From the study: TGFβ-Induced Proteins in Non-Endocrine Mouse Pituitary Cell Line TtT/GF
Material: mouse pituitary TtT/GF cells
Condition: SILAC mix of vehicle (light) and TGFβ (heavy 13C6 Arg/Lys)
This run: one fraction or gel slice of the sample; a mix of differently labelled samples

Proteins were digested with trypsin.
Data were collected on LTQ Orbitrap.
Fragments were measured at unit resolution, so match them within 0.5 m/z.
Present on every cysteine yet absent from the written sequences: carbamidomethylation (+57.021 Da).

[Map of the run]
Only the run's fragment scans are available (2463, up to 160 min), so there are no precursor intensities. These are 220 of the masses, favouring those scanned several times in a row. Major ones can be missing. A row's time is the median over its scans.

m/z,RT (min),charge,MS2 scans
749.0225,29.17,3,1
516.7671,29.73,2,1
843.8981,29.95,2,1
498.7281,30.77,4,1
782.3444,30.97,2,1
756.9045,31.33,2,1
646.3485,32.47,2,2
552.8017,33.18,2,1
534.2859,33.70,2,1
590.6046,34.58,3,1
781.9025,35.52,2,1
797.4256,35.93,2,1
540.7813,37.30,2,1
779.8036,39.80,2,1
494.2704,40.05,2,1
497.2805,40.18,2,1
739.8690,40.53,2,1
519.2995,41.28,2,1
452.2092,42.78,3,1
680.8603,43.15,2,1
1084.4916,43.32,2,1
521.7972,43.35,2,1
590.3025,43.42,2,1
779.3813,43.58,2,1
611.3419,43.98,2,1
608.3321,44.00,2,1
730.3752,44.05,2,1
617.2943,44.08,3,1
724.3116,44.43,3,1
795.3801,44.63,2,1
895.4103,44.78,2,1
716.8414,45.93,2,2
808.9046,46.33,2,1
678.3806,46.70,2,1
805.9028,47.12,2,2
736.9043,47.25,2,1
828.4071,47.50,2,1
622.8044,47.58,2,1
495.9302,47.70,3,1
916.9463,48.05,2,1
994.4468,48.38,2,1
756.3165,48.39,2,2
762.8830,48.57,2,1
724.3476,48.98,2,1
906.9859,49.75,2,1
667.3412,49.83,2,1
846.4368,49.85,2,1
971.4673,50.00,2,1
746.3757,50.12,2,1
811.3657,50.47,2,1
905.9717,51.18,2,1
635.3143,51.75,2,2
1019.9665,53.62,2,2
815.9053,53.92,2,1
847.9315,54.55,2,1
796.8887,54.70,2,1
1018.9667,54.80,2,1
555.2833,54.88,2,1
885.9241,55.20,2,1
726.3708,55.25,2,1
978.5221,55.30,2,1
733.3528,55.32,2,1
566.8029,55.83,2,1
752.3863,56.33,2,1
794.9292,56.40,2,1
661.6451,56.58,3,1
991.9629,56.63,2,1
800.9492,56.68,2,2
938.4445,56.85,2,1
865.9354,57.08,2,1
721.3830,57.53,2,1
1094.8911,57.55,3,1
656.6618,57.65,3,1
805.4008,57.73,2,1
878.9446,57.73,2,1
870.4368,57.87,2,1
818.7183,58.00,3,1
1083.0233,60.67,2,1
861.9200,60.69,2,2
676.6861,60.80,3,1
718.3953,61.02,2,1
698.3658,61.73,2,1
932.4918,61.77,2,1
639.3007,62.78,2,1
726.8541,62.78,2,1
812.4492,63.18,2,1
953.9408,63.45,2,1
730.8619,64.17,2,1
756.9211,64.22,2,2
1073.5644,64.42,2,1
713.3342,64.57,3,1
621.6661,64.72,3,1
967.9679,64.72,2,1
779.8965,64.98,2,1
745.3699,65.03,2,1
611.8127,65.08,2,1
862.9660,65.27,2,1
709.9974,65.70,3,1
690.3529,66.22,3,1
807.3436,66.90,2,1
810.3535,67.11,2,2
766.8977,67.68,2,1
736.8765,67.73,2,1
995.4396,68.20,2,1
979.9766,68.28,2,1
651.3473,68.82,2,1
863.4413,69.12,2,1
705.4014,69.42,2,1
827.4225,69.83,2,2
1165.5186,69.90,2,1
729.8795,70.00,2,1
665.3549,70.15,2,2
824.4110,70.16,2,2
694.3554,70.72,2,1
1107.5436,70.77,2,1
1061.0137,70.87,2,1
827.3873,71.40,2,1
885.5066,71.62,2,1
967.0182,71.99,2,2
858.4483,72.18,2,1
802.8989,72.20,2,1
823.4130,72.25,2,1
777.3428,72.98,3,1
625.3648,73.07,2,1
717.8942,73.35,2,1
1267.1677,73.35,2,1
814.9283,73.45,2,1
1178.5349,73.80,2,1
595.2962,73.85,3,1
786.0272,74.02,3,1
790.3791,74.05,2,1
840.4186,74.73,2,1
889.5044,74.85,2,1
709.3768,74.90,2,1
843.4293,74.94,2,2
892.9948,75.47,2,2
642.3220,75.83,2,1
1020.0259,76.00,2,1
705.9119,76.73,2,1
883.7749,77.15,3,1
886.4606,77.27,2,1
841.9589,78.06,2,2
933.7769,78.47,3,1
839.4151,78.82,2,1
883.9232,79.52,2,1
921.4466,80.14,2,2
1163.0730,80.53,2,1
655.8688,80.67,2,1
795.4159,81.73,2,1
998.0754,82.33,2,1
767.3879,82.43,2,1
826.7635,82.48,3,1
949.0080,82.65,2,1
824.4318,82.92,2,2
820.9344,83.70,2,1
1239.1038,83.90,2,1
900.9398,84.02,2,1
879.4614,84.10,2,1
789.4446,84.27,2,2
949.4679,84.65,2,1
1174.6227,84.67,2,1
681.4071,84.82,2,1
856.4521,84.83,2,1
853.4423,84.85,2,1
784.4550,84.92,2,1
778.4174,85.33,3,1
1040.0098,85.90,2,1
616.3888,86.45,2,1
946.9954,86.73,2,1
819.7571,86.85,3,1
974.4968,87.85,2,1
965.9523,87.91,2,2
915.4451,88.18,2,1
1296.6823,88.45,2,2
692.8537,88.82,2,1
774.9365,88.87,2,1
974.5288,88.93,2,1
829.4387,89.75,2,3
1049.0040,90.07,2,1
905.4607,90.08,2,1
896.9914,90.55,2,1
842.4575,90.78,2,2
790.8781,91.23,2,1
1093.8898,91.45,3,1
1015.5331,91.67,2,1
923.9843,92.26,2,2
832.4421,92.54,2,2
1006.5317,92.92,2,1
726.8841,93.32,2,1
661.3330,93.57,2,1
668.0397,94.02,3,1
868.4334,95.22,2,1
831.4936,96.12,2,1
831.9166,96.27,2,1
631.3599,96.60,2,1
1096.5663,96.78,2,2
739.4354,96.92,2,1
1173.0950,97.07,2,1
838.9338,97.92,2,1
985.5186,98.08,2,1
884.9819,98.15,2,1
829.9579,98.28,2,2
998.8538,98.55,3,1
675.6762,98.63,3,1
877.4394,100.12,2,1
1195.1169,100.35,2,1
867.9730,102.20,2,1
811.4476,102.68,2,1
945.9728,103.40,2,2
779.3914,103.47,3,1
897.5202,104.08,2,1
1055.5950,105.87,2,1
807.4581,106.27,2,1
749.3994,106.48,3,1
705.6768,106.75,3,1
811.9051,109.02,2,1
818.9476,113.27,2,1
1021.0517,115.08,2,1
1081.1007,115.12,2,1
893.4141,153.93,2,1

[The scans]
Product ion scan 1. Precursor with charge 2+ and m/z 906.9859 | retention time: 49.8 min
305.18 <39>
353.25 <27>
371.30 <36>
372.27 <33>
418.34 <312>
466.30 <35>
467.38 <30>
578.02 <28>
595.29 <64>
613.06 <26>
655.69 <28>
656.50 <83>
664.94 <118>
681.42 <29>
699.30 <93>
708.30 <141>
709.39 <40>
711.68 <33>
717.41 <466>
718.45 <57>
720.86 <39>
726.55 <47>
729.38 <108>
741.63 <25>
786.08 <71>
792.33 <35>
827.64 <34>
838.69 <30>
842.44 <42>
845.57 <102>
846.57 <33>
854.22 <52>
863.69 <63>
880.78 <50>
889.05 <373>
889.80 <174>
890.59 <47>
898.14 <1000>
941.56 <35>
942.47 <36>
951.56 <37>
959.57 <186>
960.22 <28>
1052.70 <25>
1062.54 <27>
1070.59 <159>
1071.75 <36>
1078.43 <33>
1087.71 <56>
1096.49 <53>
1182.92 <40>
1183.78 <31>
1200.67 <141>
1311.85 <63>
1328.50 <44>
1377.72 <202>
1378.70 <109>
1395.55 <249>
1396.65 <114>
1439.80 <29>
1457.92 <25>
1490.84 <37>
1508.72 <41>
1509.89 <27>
Explained peaks: y3 +GTK at 305.18 | y4 +L at 418.34 | y7 +PSD at 717.41 | y8 +K at 845.57 | y9 +N at 959.57 | y10 +Q at 1087.71 | y11 +L at 1200.67 | y12++ +Q at 664.94 | y13 +E at 1457.92 | y13++ at 729.38 | y14++ +I at 786.08 | b6 at 726.55 | b9 +QNK at 1096.49 | b12 +PSD at 1395.55 | b13 +L at 1508.72 | y9-H2O at 941.56 | y9-NH3 at 942.47 | y10-NH3 at 1070.59 | y13-H2O at 1439.80 | b5-H2O at 595.29 | b6-H2O at 708.30 | b8-NH3 at 951.56 | b12-H2O at 1377.72 | b13-H2O at 1490.84 | precursor-H2O++ at 898.14 | y7 iso1 at 718.45 | y8 iso1 at 846.57 | y10-NH3 iso1 at 1071.75 | b12 iso1 at 1396.65 | b13 iso1 at 1509.89
Call: ELIEQLQNKPSDLGTK
ID confidence: 99%

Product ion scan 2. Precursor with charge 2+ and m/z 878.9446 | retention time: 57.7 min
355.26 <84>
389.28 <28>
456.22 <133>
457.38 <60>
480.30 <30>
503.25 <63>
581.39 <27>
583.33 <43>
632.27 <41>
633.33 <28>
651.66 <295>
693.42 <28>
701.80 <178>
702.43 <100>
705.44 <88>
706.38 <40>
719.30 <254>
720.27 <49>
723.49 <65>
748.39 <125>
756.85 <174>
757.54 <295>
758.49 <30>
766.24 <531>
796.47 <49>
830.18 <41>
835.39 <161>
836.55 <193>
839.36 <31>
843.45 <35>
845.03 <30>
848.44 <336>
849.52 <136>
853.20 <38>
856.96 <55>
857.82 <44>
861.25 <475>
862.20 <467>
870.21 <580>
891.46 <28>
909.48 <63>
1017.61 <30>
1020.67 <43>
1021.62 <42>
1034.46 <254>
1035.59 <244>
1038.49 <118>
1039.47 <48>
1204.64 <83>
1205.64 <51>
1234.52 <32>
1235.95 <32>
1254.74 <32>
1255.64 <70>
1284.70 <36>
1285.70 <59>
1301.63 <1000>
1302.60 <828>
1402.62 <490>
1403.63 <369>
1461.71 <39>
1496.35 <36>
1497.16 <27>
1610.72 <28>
Explained peaks: y3 +QNK at 389.28 | y4 +N at 503.25 | y5 +E at 632.27 | y6 +S at 719.30 | y7 +E at 848.44 | y8 +W at 1034.46 | y10 +GL at 1204.64 | y11 +P at 1301.63 | y11++ at 651.66 | y12 +T at 1402.62 | y12++ at 701.80 | y13++ +Q at 766.24 | b3 +IIQ at 355.26 | b4 +T at 456.22 | b7 +PGL at 723.49 | b8 +W at 909.48 | b9 +E at 1038.49 | b11 +SE at 1254.74 | b14 +NQN at 1610.72 | y13-H2O++ at 756.85 | b7-H2O at 705.44 | b8-H2O at 891.46 | b9-H2O at 1020.67 | precursor-H2O++ at 870.21 | y6 iso1 at 720.27 | y7 iso1 at 849.52 | b9 iso1 at 1039.47 | y10 iso1 at 1205.64 | y11 iso1 at 1302.60 | y12 iso1 at 1403.63
Call: IIQTPGLWESENQNK
ID confidence: 99%

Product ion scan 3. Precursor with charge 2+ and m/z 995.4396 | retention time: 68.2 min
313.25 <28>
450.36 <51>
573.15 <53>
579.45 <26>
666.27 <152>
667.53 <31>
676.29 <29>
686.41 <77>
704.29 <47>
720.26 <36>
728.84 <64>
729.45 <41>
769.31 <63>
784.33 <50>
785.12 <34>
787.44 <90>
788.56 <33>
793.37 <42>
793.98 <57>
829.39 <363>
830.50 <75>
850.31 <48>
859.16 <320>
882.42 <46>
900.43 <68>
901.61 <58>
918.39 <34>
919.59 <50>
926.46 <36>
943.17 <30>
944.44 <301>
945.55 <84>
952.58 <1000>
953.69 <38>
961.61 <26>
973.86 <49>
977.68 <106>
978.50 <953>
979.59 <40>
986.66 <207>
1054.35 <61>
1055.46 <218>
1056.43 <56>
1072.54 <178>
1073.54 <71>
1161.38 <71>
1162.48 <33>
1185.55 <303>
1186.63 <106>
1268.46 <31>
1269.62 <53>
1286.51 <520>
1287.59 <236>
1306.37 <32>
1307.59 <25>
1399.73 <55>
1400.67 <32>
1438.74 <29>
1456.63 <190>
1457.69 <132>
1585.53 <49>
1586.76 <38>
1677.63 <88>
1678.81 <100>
Explained peaks: y2 +CK(+6.02) at 313.25 | y3 +H at 450.36 | y4 +E at 579.45 | y5 +S at 666.27 | y6 +Y at 829.39 | y7 +D at 944.44 | y8 +Q at 1072.54 | y9 +L at 1185.55 | y10 +T at 1286.51 | y11 +L at 1399.73 | y12 +G at 1456.63 | y12++ at 728.84 | y13++ +E at 793.37 | y14++ +M at 859.16 | b6 at 704.29 | b8 +TL at 918.39 | b10 +QD at 1161.38 | b14 at 1677.63 | y7-H2O at 926.46 | y8-H2O at 1054.35 | y8-NH3 at 1055.46 | y10-H2O at 1268.46 | y10-NH3 at 1269.62 | y12-H2O at 1438.74 | b5-H2O at 573.15 | b6-H2O at 686.41 | b7-H2O at 787.44 | b8-H2O at 900.43 | a6 at 676.29 | precursor-H2O++ at 986.66 | b7-H2O iso1 at 788.56 | y6 iso1 at 830.50 | y7 iso1 at 945.55 | y8-NH3 iso1 at 1056.43 | y8 iso1 at 1073.54 | b10 iso1 at 1162.48 | y9 iso1 at 1186.63 | y10 iso1 at 1287.59 | y11 iso1 at 1400.67 | y12 iso1 at 1457.69 | b14 iso1 at 1678.81
Call: SWMEGLTLQDYSEHCK(+6.02)
ID confidence: 99%

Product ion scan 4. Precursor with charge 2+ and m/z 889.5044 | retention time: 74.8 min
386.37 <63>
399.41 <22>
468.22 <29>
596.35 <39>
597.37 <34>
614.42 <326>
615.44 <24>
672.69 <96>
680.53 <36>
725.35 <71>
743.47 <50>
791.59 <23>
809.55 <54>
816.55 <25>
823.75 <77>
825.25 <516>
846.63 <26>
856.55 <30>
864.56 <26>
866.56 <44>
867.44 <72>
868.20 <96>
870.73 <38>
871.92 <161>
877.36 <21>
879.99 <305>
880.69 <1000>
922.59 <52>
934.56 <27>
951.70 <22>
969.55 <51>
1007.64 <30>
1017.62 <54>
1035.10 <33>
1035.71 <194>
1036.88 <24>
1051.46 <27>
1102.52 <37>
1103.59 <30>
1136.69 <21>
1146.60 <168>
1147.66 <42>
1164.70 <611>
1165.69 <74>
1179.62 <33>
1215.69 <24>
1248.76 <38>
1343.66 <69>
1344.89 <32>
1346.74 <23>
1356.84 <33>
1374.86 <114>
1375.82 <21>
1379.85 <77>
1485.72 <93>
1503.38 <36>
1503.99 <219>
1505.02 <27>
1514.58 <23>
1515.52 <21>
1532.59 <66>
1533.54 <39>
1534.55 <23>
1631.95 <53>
Explained peaks: y5 at 614.42 | y6 +E at 743.47 | y7 +L at 856.55 | y8 +L at 969.55 | y12 at 1379.85 | y14++ +IR at 825.25 | b3 +EIR at 399.41 | b6 +PAL at 680.53 | b7 +E at 809.55 | b8 +L at 922.59 | b9 +L at 1035.71 | b10 +E at 1164.70 | b12 +PI at 1374.86 | b13 +E at 1503.99 | b14 +Q at 1631.95 | y5-H2O at 596.35 | y6-H2O at 725.35 | y8-H2O at 951.70 | b7-H2O at 791.59 | b9-H2O at 1017.62 | b10-H2O at 1146.60 | b12-H2O at 1356.84 | a9 at 1007.64 | a10 at 1136.69 | precursor-H2O++ at 880.69 | y5 iso1 at 615.44 | b9 iso1 at 1036.88 | b10 iso1 at 1165.69 | b12 iso1 at 1375.82 | b13 iso1 at 1505.02
Call: EIRPALELLEPIEQK
ID confidence: 99%

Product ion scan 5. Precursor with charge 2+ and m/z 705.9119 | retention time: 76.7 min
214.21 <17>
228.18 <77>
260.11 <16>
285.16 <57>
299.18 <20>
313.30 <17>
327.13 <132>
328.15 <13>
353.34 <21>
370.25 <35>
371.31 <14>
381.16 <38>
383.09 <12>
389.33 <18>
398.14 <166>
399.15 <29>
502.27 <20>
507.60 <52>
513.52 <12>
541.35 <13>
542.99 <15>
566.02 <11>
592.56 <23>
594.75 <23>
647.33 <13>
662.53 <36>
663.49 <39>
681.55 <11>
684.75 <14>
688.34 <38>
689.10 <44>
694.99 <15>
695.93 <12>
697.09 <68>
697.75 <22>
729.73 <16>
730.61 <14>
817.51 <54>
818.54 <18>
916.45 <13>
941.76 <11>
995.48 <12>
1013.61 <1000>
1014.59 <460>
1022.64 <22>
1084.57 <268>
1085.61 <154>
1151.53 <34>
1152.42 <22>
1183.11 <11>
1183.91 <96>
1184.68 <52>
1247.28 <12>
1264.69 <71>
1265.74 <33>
Explained peaks: y4 at 502.27 | y7 +SDI at 817.51 | y9 +PV at 1013.61 | y9++ at 507.60 | y10 +A at 1084.57 | y11 +V at 1183.91 | y11++ at 592.56 | b2 +LN at 228.18 | b3 +V at 327.13 | b4 +A at 398.14 | b10 at 1022.64 | b11 +E at 1151.53 | b12 +I at 1264.69 | b4-NH3 at 381.16 | b7-H2O at 663.49 | a3 at 299.18 | a4 at 370.25 | precursor-H2O++ at 697.09 | b4 iso1 at 399.15 | y7 iso1 at 818.54 | y9 iso1 at 1014.59 | y10 iso1 at 1085.61 | b11 iso1 at 1152.42 | b12 iso1 at 1265.74
Call: LNVAPVSDIIEIK
ID confidence: 99%

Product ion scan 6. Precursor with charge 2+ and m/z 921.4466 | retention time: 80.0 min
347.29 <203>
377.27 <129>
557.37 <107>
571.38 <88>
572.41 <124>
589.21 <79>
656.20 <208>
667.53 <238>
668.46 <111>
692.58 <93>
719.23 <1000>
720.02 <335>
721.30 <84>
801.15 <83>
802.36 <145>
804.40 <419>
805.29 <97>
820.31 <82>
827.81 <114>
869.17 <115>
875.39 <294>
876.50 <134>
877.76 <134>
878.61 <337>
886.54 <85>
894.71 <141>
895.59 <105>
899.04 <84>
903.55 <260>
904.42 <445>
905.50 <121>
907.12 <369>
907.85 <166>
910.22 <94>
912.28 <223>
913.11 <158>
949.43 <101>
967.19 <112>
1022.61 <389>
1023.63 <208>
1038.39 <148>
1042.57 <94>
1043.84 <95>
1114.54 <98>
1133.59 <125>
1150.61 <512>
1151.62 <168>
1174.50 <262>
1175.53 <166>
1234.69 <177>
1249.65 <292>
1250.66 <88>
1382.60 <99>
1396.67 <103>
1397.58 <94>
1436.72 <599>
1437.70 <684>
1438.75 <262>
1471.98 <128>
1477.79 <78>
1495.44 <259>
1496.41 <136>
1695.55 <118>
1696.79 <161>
Explained peaks: y3 +AEK at 347.29 | y5 +EI at 589.21 | y7 +SQ at 804.40 | y8 +A at 875.39 | y9 +F at 1022.61 | y10 +Q at 1150.61 | y11 +V at 1249.65 | y12 +F at 1396.67 | b8 at 820.31 | b10 +FA at 1038.39 | b13 +SQE at 1382.60 | y5-H2O at 571.38 | y10-NH3 at 1133.59 | b8-H2O at 802.36 | b9-H2O at 949.43 | b14-H2O at 1477.79 | precursor-H2O++ at 912.28 | y7 iso1 at 805.29 | y8 iso1 at 876.50 | y9 iso1 at 1023.63 | y10 iso1 at 1151.62 | y11 iso1 at 1250.66 | y12 iso1 at 1397.58
Call: STGEAFVQFASQEIAEK
ID confidence: 99%

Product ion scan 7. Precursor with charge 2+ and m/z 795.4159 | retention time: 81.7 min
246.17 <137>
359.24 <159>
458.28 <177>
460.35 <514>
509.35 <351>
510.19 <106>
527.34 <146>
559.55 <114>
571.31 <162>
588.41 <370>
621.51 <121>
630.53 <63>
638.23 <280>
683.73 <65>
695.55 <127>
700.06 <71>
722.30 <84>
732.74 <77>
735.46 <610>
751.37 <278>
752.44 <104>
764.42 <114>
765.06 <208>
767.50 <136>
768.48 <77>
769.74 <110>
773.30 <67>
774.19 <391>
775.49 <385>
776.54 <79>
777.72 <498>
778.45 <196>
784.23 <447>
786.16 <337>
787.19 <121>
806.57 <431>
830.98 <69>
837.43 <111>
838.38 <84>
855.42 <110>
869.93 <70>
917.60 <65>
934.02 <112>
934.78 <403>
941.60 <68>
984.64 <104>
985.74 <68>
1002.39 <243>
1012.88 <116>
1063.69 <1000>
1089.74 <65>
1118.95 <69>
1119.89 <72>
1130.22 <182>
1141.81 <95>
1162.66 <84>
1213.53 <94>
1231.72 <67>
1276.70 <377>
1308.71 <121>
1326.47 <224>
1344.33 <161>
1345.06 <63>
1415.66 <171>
Explained peaks: y2 +AR at 246.17 | y3 +I at 359.24 | y4 +T at 460.35 | y5 +Q at 588.41 | y6 +F at 735.46 | y7 +A at 806.57 | y8 +Q at 934.78 | y9 +E at 1063.69 | y10 +V at 1162.66 | y11 +N at 1276.70 | y12++ +I at 695.55 | b5 at 527.34 | b7 +EQ at 784.23 | b8 +A at 855.42 | b9 +F at 1002.39 | b11 +QT at 1231.72 | b13 +IA at 1415.66 | y5-NH3 at 571.31 | y8-NH3 at 917.60 | b5-H2O at 509.35 | b6-H2O at 638.23 | b7-NH3 at 767.50 | b8-H2O at 837.43 | b9-H2O at 984.64 | b11-H2O at 1213.53 | precursor-H2O++ at 786.16 | b7-NH3 iso1 at 768.48 | b9-H2O iso1 at 985.74
Call: EAINVEQAFQTIAR
ID confidence: 99%

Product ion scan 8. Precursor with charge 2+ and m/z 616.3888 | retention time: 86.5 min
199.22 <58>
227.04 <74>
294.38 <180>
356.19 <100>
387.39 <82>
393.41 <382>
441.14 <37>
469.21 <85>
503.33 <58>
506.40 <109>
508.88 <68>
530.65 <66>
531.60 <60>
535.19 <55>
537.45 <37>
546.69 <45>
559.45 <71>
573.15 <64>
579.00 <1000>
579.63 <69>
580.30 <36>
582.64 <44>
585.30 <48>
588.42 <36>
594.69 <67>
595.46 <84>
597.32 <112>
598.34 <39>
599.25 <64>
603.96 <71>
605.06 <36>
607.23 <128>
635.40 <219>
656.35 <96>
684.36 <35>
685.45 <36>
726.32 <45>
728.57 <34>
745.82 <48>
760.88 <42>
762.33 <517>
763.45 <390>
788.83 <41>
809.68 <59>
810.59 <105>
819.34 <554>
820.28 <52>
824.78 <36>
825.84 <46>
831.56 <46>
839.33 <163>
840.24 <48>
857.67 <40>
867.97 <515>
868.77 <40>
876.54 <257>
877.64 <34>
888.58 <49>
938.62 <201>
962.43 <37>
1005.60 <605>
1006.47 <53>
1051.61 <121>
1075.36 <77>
Explained peaks: y2 +LR(+6.02) at 294.38 | y3 +V at 393.41 | y4 +L at 506.40 | y5 +E at 635.40 | y6 +Q at 763.45 | y7 +L at 876.54 | y8 +E at 1005.60 | y8++ at 503.33 | b2 +LL at 227.04 | b3 +E at 356.19 | b4 +L at 469.21 | b5 +Q at 597.32 | b6 +E at 726.32 | b7 +L at 839.33 | b8 +V at 938.62 | b9 +L at 1051.61 | b5-NH3 at 580.30 | a2 at 199.22 | precursor-H2O++ at 607.23 | b5 iso1 at 598.34 | b7 iso1 at 840.24 | y7 iso1 at 877.64 | y8 iso1 at 1006.47
Call: LLELQELVLR(+6.02)
ID confidence: 99%

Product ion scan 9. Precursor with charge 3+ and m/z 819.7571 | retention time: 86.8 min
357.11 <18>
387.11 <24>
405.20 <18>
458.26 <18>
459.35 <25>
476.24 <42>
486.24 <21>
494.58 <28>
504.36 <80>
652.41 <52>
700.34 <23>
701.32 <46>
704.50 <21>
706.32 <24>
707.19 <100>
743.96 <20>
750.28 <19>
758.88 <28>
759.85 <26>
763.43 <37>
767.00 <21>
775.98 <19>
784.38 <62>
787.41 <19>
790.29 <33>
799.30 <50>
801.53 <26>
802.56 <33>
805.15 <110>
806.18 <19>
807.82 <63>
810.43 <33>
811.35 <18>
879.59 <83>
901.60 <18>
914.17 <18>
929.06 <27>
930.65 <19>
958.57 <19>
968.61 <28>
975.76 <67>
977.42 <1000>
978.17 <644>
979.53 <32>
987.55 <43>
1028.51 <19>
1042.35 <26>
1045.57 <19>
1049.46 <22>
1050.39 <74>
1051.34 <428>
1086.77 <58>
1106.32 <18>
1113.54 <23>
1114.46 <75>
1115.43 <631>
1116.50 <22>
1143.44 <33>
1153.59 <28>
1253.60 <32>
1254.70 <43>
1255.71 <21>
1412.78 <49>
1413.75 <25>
Explained peaks: y6 at 704.50 | y9 +GPE at 987.55 | y14 at 1412.78 | y14++ at 707.19 | y15++ +L at 763.43 | y17++ +TM at 879.59 | y18++ +V at 929.06 | y19++ +P at 977.42 | y20++ +F at 1051.34 | y22++ +GA at 1115.43 | b5 at 504.36 | b7 +PV at 700.34 | b8 +T at 801.53 | b5-H2O at 486.24 | y14 iso1 at 1413.75
Call: VEGAFPVTMLPGDGVGPELMHAVK(+6.02)
ID confidence: 99%

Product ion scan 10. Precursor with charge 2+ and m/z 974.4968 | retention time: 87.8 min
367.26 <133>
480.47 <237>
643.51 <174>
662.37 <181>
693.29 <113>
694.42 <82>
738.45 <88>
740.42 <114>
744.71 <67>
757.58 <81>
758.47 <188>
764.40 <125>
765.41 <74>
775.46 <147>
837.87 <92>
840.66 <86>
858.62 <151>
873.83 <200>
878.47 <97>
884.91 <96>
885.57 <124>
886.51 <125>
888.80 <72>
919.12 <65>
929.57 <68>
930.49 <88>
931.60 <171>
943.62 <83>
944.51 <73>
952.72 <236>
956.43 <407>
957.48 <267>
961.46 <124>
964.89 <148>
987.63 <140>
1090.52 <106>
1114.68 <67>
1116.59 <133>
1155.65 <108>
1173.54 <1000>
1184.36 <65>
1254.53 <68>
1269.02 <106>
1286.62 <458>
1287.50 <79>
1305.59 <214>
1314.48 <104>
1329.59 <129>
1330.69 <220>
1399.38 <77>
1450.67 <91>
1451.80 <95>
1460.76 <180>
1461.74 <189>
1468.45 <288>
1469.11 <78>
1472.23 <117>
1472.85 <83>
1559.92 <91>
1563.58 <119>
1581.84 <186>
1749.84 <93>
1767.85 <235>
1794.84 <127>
Explained peaks: y2 +WR(+6.02) at 367.26 | y3 +L at 480.47 | y4 +Y at 643.51 | y5 +T at 744.71 | y6 +N at 858.62 | y7 +E at 987.63 | y8 +E at 1116.59 | y9 +G at 1173.54 | y10 +L at 1286.62 | b6 at 662.37 | b7 +L at 775.46 | b9 +GE at 961.46 | b10 +E at 1090.52 | b12 +NT at 1305.59 | b14 +YL at 1581.84 | b15 +W at 1767.85 | y9-H2O at 1155.65 | b7-NH3 at 758.47 | b9-H2O at 943.62 | b13-H2O at 1450.67 | b13-NH3 at 1451.80 | b15-H2O at 1749.84 | b7-H2O or y12++ at 757.58 | y10 iso1 at 1287.50
Call: ALYSNILGEENTYLWR(+6.02)
ID confidence: 99%

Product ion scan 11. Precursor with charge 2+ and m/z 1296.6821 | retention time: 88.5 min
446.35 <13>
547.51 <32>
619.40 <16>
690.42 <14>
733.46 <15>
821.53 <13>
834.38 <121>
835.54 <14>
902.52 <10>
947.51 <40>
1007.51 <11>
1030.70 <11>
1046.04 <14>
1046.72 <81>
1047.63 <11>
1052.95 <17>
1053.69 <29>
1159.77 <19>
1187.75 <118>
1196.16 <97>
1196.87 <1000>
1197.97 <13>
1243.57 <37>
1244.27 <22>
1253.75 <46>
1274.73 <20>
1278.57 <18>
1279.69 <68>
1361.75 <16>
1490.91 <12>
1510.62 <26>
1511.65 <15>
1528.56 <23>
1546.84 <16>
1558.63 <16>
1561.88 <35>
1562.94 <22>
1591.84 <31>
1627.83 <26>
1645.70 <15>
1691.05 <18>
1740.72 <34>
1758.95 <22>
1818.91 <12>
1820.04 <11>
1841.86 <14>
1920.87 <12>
Explained peaks: y4 at 446.35 | y5 +T at 547.51 | y6 +W at 733.46 | y7 +T at 834.38 | y8 +I at 947.51 | y9 +V at 1046.72 | y10 +I at 1159.77 | y14 at 1591.84 | y21++ at 1196.87 | b14 at 1546.84 | b16 +VI at 1758.95 | y11-NH3 at 1243.57 | y21-H2O++ at 1187.75 | y22-H2O++ at 1244.27 | b14-H2O at 1528.56 | b15-H2O at 1627.83 | b16-H2O at 1740.72 | y7 iso1 at 835.54 | y9 iso1 at 1047.63
Call: SIPPYNTEVTETTIVITWTPAPR(+6.02)
ID confidence: 99%

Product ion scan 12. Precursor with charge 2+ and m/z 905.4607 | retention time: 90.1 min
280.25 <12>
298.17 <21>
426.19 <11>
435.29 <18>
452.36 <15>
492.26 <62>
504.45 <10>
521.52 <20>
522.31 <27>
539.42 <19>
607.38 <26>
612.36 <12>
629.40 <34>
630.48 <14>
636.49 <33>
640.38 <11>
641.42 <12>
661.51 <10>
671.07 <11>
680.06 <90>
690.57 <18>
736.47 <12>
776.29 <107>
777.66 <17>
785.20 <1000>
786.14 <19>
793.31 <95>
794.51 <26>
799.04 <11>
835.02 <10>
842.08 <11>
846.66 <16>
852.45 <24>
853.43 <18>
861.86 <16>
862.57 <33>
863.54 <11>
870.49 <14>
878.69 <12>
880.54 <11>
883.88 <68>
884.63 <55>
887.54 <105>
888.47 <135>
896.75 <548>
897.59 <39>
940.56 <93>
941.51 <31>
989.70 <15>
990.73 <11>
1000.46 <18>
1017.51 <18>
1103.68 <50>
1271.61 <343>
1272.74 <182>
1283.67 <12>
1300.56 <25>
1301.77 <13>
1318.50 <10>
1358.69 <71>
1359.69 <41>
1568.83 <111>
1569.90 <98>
Explained peaks: y4 at 492.26 | y5 +D at 607.38 | y7 +GE at 793.31 | y8 +F at 940.56 | y9 +Y at 1103.68 | y11 +PA at 1271.61 | y12++ +S at 680.06 | y14 +PL at 1568.83 | y14++ at 785.20 | b5-H2O at 521.52 | b5-NH3 at 522.31 | b8-H2O at 852.45 | b12-H2O at 1300.56 | y7-NH3 or y14-H2O++ at 776.29 | precursor-H2O++ at 896.75 | y8 iso1 at 941.51 | y11 iso1 at 1272.74 | y14 iso1 at 1569.90
Call: QLPLSPAYFGEDGIFR
ID confidence: 99%

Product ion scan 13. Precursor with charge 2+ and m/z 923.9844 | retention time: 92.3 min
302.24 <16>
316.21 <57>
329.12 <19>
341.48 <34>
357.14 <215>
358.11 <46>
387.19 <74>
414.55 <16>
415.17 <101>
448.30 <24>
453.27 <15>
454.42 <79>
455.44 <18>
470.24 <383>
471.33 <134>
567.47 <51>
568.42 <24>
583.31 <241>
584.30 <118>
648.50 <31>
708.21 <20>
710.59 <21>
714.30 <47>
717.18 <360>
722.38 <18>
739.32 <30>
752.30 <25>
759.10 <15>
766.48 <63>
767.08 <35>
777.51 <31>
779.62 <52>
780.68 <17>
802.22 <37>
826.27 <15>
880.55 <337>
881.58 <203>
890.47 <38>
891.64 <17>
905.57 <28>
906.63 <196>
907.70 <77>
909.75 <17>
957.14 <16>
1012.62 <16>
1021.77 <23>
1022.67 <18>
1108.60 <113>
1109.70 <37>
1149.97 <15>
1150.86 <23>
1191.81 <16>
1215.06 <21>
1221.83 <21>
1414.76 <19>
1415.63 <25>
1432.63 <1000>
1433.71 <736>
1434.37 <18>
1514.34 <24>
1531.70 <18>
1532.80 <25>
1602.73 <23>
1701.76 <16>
Explained peaks: y4 at 448.30 | y6 +TV at 648.50 | y7 +E at 777.51 | y8 +L at 890.47 | y10 +SM at 1108.60 | y13 +PNL at 1432.63 | y13++ at 717.18 | y14++ +V at 766.48 | y15 +A at 1602.73 | y15++ at 802.22 | b4 at 415.17 | b7 +PNL at 739.32 | y13-NH3 at 1415.63 | b7-NH3 at 722.38 | a4 at 387.19 | y8 iso1 at 891.64 | y10 iso1 at 1109.70 | y13 iso1 at 1433.71
Call: LMAVPNLSMLETVDSVK
ID confidence: 99%

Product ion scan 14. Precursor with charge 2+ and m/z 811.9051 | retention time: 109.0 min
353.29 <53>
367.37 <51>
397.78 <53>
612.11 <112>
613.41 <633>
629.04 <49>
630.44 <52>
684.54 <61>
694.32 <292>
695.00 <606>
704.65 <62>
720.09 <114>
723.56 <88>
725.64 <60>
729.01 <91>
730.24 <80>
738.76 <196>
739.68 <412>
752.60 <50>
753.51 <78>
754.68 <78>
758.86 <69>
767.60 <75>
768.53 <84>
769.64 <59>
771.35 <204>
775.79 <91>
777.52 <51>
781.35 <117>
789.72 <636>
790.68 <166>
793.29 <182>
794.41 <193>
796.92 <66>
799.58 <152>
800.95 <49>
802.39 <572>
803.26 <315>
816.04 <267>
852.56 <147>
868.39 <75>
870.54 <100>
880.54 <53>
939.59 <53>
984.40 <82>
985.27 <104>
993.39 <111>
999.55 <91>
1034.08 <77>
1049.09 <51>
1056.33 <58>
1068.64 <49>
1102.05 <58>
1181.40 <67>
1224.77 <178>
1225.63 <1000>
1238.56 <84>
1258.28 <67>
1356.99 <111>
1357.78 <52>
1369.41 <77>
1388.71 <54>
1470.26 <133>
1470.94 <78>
Explained peaks: y3 +LTK(+6.02) at 367.37 | y6 +SMV at 684.54 | y7 +S at 771.35 | y8 +V at 870.54 | y9 +E at 999.55 | y11 +PE at 1225.63 | y11++ at 613.41 | y12 +Y at 1388.71 | y12++ at 695.00 | y13++ +F at 768.53 | b8 at 939.59 | b11-H2O at 1238.56 | b7 or y8-H2O at 852.56
Call: SFYPEEVSSMVLTK(+6.02)
ID confidence: 99%

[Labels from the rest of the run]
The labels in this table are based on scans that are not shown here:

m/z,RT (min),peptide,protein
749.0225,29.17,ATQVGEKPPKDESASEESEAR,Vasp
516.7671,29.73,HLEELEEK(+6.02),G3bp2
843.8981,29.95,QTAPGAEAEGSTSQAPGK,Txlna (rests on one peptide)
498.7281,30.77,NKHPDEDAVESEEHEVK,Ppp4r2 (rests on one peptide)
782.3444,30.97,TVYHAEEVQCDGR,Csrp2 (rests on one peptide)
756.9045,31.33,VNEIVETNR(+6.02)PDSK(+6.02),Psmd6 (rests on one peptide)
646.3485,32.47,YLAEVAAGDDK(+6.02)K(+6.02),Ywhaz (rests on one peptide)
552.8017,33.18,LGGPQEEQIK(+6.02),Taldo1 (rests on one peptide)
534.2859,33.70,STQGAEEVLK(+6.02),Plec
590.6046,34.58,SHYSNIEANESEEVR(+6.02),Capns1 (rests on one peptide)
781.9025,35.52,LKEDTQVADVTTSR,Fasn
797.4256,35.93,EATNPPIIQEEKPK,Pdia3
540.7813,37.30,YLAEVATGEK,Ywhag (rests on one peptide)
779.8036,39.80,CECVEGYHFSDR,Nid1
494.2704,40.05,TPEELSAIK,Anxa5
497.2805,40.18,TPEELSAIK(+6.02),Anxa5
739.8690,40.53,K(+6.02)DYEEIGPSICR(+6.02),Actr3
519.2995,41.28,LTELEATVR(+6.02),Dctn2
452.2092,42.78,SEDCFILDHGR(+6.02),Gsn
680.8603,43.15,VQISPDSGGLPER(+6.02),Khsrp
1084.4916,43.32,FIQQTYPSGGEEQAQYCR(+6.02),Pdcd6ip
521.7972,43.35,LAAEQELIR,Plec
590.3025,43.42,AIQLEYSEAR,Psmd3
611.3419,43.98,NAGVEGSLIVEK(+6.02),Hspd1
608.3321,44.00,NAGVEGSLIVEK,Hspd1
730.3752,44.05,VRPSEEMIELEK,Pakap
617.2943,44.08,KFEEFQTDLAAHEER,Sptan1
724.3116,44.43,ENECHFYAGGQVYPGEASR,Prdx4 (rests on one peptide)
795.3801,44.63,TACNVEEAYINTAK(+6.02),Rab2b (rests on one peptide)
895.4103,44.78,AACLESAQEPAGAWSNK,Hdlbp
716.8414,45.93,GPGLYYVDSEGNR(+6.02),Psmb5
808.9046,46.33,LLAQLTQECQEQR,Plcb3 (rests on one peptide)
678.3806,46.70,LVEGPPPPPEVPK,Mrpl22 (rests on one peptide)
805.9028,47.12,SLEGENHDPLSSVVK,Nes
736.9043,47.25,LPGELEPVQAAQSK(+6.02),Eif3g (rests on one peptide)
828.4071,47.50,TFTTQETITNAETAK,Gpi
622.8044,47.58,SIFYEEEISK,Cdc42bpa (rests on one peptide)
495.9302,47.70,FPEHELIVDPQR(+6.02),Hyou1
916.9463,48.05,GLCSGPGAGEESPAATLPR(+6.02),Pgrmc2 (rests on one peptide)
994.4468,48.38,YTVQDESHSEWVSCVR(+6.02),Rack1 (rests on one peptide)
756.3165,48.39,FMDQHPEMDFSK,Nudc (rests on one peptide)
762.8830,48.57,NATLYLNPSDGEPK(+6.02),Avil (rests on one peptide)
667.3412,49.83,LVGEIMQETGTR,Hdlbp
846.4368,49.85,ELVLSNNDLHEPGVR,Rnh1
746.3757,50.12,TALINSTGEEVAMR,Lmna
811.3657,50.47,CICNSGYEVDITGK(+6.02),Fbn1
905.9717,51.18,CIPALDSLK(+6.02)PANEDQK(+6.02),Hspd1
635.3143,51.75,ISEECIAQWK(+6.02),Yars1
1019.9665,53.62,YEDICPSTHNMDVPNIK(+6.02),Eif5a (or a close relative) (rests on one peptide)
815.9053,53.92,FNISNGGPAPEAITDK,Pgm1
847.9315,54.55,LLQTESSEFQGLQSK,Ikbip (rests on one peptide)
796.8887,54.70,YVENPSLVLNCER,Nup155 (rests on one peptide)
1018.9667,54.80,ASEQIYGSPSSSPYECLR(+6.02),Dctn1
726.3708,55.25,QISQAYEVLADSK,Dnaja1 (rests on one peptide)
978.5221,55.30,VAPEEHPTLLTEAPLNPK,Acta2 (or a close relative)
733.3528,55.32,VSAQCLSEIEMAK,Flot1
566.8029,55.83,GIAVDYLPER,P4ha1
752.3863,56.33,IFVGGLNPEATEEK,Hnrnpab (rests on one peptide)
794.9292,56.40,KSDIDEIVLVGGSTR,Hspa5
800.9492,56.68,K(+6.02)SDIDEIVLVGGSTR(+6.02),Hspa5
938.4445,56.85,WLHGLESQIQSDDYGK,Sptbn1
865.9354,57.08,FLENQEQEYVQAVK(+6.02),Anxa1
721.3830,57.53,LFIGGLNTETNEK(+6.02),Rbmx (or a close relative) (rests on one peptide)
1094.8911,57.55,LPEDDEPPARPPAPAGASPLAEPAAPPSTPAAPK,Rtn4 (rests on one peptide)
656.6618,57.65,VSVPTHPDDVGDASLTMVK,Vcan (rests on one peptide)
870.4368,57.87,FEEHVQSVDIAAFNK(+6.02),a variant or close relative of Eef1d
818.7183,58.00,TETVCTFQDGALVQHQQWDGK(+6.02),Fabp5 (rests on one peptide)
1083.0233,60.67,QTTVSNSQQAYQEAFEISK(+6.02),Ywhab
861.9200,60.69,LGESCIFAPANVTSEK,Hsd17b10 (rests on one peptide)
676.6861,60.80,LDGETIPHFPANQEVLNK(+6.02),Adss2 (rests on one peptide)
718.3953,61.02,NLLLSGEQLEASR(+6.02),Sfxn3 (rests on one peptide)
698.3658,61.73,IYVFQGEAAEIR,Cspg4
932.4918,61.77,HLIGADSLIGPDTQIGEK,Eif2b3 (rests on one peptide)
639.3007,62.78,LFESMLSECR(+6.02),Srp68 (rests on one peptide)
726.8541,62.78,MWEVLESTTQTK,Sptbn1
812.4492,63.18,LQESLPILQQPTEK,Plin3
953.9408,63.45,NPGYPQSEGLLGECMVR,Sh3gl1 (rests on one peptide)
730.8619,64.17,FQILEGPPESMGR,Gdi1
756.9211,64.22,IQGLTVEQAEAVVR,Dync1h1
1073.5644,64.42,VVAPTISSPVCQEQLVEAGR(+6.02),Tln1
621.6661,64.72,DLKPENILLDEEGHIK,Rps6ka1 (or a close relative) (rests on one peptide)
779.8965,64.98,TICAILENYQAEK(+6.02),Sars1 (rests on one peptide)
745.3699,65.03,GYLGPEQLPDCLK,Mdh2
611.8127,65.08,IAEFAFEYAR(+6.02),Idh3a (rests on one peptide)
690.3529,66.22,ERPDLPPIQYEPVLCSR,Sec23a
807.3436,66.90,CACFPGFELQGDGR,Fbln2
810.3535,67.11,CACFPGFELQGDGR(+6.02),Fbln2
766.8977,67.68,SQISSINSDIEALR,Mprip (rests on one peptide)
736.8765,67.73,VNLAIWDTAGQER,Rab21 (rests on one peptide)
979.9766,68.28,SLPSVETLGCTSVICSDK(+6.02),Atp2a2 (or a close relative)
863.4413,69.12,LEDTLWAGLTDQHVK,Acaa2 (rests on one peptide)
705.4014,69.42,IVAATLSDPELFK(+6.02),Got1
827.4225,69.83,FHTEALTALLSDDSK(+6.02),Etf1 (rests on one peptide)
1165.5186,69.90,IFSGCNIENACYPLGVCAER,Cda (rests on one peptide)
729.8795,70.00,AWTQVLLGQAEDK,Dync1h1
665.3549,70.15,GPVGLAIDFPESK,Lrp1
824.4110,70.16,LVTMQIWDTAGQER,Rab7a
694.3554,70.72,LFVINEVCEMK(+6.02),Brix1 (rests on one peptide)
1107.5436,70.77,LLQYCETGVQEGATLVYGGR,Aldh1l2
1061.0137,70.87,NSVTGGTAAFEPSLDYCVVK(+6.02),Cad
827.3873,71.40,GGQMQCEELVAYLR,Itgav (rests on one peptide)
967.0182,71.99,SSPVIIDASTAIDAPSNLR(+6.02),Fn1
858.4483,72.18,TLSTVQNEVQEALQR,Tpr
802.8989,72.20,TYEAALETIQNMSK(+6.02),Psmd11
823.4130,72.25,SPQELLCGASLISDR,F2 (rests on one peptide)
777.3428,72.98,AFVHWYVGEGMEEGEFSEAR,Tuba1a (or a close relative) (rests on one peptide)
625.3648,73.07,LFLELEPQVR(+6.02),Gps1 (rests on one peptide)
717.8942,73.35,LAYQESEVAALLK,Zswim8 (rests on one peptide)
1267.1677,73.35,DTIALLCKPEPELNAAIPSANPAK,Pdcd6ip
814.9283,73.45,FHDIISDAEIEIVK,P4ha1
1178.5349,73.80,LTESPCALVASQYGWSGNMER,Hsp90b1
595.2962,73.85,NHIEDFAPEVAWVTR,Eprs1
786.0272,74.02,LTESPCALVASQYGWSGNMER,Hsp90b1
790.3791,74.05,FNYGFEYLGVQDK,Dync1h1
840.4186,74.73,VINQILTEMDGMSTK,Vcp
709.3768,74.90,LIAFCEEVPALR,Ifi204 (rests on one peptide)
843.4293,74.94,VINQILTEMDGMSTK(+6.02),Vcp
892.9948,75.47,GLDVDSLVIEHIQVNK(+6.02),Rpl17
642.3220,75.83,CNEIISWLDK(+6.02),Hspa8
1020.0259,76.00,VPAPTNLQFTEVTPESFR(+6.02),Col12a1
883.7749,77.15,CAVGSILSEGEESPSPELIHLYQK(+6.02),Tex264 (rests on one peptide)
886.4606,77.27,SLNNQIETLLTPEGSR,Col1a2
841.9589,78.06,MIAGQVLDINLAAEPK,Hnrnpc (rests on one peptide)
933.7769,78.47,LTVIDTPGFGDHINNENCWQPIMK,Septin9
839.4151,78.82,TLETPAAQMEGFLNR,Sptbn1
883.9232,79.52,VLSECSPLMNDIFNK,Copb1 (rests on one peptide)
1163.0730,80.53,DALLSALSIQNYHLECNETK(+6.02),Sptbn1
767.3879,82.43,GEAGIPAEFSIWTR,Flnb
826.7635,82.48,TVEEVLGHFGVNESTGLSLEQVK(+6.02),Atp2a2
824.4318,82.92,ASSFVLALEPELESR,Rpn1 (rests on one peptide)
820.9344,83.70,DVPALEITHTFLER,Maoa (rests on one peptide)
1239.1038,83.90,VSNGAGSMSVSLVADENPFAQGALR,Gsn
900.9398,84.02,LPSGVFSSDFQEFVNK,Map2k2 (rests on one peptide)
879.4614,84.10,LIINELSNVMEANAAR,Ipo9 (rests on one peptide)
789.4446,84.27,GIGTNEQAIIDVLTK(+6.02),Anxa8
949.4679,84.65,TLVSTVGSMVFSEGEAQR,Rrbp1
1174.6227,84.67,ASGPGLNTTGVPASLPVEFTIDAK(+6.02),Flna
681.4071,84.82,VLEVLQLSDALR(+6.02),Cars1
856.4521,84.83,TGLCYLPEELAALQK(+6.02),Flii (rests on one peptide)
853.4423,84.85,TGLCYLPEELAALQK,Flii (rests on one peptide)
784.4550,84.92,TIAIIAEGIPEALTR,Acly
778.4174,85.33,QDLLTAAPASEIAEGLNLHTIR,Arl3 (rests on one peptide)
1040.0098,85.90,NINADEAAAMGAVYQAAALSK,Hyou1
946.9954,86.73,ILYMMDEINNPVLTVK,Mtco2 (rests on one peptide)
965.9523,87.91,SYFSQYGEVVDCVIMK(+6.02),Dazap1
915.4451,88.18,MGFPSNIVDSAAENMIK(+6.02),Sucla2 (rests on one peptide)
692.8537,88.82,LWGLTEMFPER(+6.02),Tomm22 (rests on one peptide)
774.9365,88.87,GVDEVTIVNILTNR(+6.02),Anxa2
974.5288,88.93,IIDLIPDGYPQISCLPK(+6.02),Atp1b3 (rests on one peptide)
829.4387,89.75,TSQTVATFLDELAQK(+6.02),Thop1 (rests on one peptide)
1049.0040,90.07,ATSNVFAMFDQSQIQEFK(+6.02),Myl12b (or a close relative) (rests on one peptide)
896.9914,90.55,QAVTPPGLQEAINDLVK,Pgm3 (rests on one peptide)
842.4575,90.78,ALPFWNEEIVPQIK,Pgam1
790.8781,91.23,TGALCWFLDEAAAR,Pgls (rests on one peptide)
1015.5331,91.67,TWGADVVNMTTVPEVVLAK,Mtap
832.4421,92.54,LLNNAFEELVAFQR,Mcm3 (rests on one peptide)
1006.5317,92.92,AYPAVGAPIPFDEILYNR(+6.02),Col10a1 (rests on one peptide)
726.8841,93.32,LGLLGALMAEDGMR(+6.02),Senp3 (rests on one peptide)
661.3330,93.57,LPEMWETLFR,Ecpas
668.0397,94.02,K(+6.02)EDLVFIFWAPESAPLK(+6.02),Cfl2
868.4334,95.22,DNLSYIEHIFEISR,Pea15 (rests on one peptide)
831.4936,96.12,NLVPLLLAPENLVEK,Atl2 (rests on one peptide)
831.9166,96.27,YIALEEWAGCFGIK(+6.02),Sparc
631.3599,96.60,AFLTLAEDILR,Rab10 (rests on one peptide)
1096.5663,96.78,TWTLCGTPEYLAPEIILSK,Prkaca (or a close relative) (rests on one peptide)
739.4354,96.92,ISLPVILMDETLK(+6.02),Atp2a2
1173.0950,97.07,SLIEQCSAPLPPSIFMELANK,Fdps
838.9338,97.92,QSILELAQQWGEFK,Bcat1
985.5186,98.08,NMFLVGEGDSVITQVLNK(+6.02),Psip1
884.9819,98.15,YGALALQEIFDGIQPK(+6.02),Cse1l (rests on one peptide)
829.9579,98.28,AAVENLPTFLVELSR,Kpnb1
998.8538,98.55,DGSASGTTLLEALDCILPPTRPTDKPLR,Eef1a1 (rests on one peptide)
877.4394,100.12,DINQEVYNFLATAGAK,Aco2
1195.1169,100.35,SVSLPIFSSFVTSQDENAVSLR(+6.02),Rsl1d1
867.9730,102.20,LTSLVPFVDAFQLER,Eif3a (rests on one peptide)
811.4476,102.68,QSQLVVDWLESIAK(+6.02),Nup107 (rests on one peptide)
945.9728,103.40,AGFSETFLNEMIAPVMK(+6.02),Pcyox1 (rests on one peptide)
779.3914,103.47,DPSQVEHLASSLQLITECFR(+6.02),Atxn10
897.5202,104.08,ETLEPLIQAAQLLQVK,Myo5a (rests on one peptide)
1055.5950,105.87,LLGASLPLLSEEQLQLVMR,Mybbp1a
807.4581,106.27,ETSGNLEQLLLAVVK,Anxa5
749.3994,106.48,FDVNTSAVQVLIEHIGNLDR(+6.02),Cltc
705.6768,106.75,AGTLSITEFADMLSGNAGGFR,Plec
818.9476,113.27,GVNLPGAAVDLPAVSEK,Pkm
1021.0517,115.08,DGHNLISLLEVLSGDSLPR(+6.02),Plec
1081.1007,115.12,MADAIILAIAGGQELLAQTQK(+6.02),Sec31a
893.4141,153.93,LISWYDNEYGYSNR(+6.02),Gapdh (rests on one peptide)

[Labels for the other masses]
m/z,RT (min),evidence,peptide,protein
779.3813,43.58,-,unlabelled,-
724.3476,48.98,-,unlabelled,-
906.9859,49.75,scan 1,ELIEQLQNKPSDLGTK,Stip1
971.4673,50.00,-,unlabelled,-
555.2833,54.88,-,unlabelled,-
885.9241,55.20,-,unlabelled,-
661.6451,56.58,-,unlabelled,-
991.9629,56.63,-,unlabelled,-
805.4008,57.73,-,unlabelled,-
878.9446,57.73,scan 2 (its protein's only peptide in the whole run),IIQTPGLWESENQNK,Rab18 (rests on one peptide)
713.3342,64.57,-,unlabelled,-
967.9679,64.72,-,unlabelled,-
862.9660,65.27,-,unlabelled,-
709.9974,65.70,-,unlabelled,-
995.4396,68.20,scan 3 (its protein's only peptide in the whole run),SWMEGLTLQDYSEHCK(+6.02),Psmd14 (rests on one peptide)
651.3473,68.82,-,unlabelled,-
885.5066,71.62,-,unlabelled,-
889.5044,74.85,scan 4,EIRPALELLEPIEQK,Gdi2
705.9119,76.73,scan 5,LNVAPVSDIIEIK,Etfa
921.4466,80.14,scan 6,STGEAFVQFASQEIAEK,Hnrnph1 (or a close relative)
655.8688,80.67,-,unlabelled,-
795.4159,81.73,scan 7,EAINVEQAFQTIAR,Rab7a
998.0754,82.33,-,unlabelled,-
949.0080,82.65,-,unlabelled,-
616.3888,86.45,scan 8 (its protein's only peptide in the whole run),LLELQELVLR(+6.02),Golga2 (rests on one peptide)
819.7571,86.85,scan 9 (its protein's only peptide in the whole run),VEGAFPVTMLPGDGVGPELMHAVK(+6.02),Idh3b (rests on one peptide)
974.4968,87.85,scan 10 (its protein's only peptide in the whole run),ALYSNILGEENTYLWR(+6.02),Slc25a3 (rests on one peptide)
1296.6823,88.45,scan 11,SIPPYNTEVTETTIVITWTPAPR(+6.02),Fn1
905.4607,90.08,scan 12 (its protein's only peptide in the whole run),QLPLSPAYFGEDGIFR,Pbxip1 (rests on one peptide)
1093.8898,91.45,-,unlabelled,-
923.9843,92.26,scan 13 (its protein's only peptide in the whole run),LMAVPNLSMLETVDSVK,Plpbp (rests on one peptide)
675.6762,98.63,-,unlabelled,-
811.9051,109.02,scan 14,SFYPEEVSSMVLTK(+6.02),Hspa8

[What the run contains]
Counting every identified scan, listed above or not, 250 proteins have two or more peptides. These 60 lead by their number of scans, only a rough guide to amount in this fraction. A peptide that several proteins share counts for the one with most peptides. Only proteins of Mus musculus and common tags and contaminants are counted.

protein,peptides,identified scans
"Vimentin (Vim, P20152)",10,93
"Endoplasmic reticulum chaperone BiP (Hspa5, P20029)",7,30
"Plectin (Plec, Q9QXS1)",17,29
"Myosin-9 (Myh9, Q8VDD5)",13,27
"Fibronectin (Fn1, P11276)",9,21
"Talin-1 (Tln1, P26039)",9,18
"Trypsin (P00761, Sus scrofa), a common contaminant",3,15
"Filamin-A (Flna, Q8BTM8)",8,14
"Bifunctional glutamate/proline--tRNA ligase (Eprs1, Q8CGC7)",6,14
"Filamin-B (Flnb, Q80X90)",9,13
"Spectrin beta chain, non-erythrocytic 1 (Sptbn1, Q62261)",8,13
"Ras GTPase-activating-like protein IQGAP1 (Iqgap1, Q9JKF1)",7,13
"Pyruvate kinase PKM (Pkm, P52480)",5,13
"Alpha-actinin-4 (Actn4, P57780)",7,11
"Actin, cytoplasmic 2 (Actg1, P63260) (or a close relative)",6,11
"Cytoplasmic dynein 1 heavy chain 1 (Dync1h1, Q9JHU4)",6,11
"Transitional endoplasmic reticulum ATPase (Vcp, Q01853)",6,11
"Cysteine--tRNA ligase, cytoplasmic (Cars1, Q9ER72)",6,11
"Heat shock cognate 71 kDa protein (Hspa8, P63017)",5,11
"Aconitate hydratase, mitochondrial (Aco2, Q99KI0)",5,11
"Spectrin alpha chain, non-erythrocytic 1 (Sptan1, P16546)",7,10
"Fibulin-2 (Fbln2, P37889)",5,10
"Heterogeneous nuclear ribonucleoprotein H (Hnrnph1, O35737)",5,10
"Gelsolin (Gsn, P13020)",4,10
"Vigilin (Hdlbp, Q8VDJ3)",5,9
"Alpha-enolase (Eno1, P17182)",4,9
"Clathrin heavy chain 1 (Cltc, Q68FD5)",4,9
"Cofilin-1 (Cfl1, P18760)",3,9
"Stress-70 protein, mitochondrial (Hspa9, P38647)",5,8
"Kinesin-1 heavy chain (Kif5b, Q61768)",5,8
"Filamin-C (Flnc, Q8VHX6)",5,8
"T-complex protein 1 subunit gamma (Cct3, P80318)",4,8
"Coatomer subunit alpha (Copa, Q8CIE6)",4,8
"Importin subunit beta-1 (Kpnb1, P70168)",4,8
"AHNAK nucleoprotein (Ahnak, E9Q616)",6,7
"Utrophin (Utrn, E9Q6R7)",5,7
"Transcription intermediary factor 1-beta (Trim28, Q62318)",4,7
"60 kDa heat shock protein, mitochondrial (Hspd1, P63038)",4,7
"Prolyl 4-hydroxylase subunit alpha-1 (P4ha1, Q60715)",4,7
"Prolow-density lipoprotein receptor-related protein 1 (Lrp1, Q91ZX7)",4,7
"26S proteasome non-ATPase regulatory subunit 3 (Psmd3, P14685)",4,7
"Splicing factor, proline- and glutamine-rich (Sfpq, Q8VIJ6)",4,7
"Ribosome-binding protein 1 (Rrbp1, Q99PL5)",4,7
"Isoform 2 of Neural cell adhesion molecule 1 (Ncam1, P13595-2)",4,7
"Prelamin-A/C (Lmna, P48678)",3,7
"Elongation factor 2 (Eef2, P58252)",3,7
"Endoplasmin (Hsp90b1, P08113)",3,7
"Stress-induced-phosphoprotein 1 (Stip1, Q60864)",3,7
"Serpin H1 (Serpinh1, P19324)",3,7
"Protein disulfide-isomerase A3 (Pdia3, P27773)",5,6
"Nestin (Nes, Q6P5H2)",4,6
"Fatty acid synthase (Fasn, P19096)",4,6
"Vinculin (Vcl, Q64727)",4,6
"Ribonuclease inhibitor (Rnh1, Q91VI7)",4,6
"Eukaryotic translation initiation factor 4 gamma 1 (Eif4g1, Q6NZJ6)",4,6
"Septin-9 (Septin9, Q80UG5)",4,6
"Heat shock protein HSP 90-alpha (Hsp90aa1, P07901)",3,6
"14-3-3 protein beta/alpha (Ywhab, Q9CQV8)",3,6
"Perilipin-3 (Plin3, Q9DBG5)",3,6
"Fructose-bisphosphate aldolase A (Aldoa, P05064)",3,6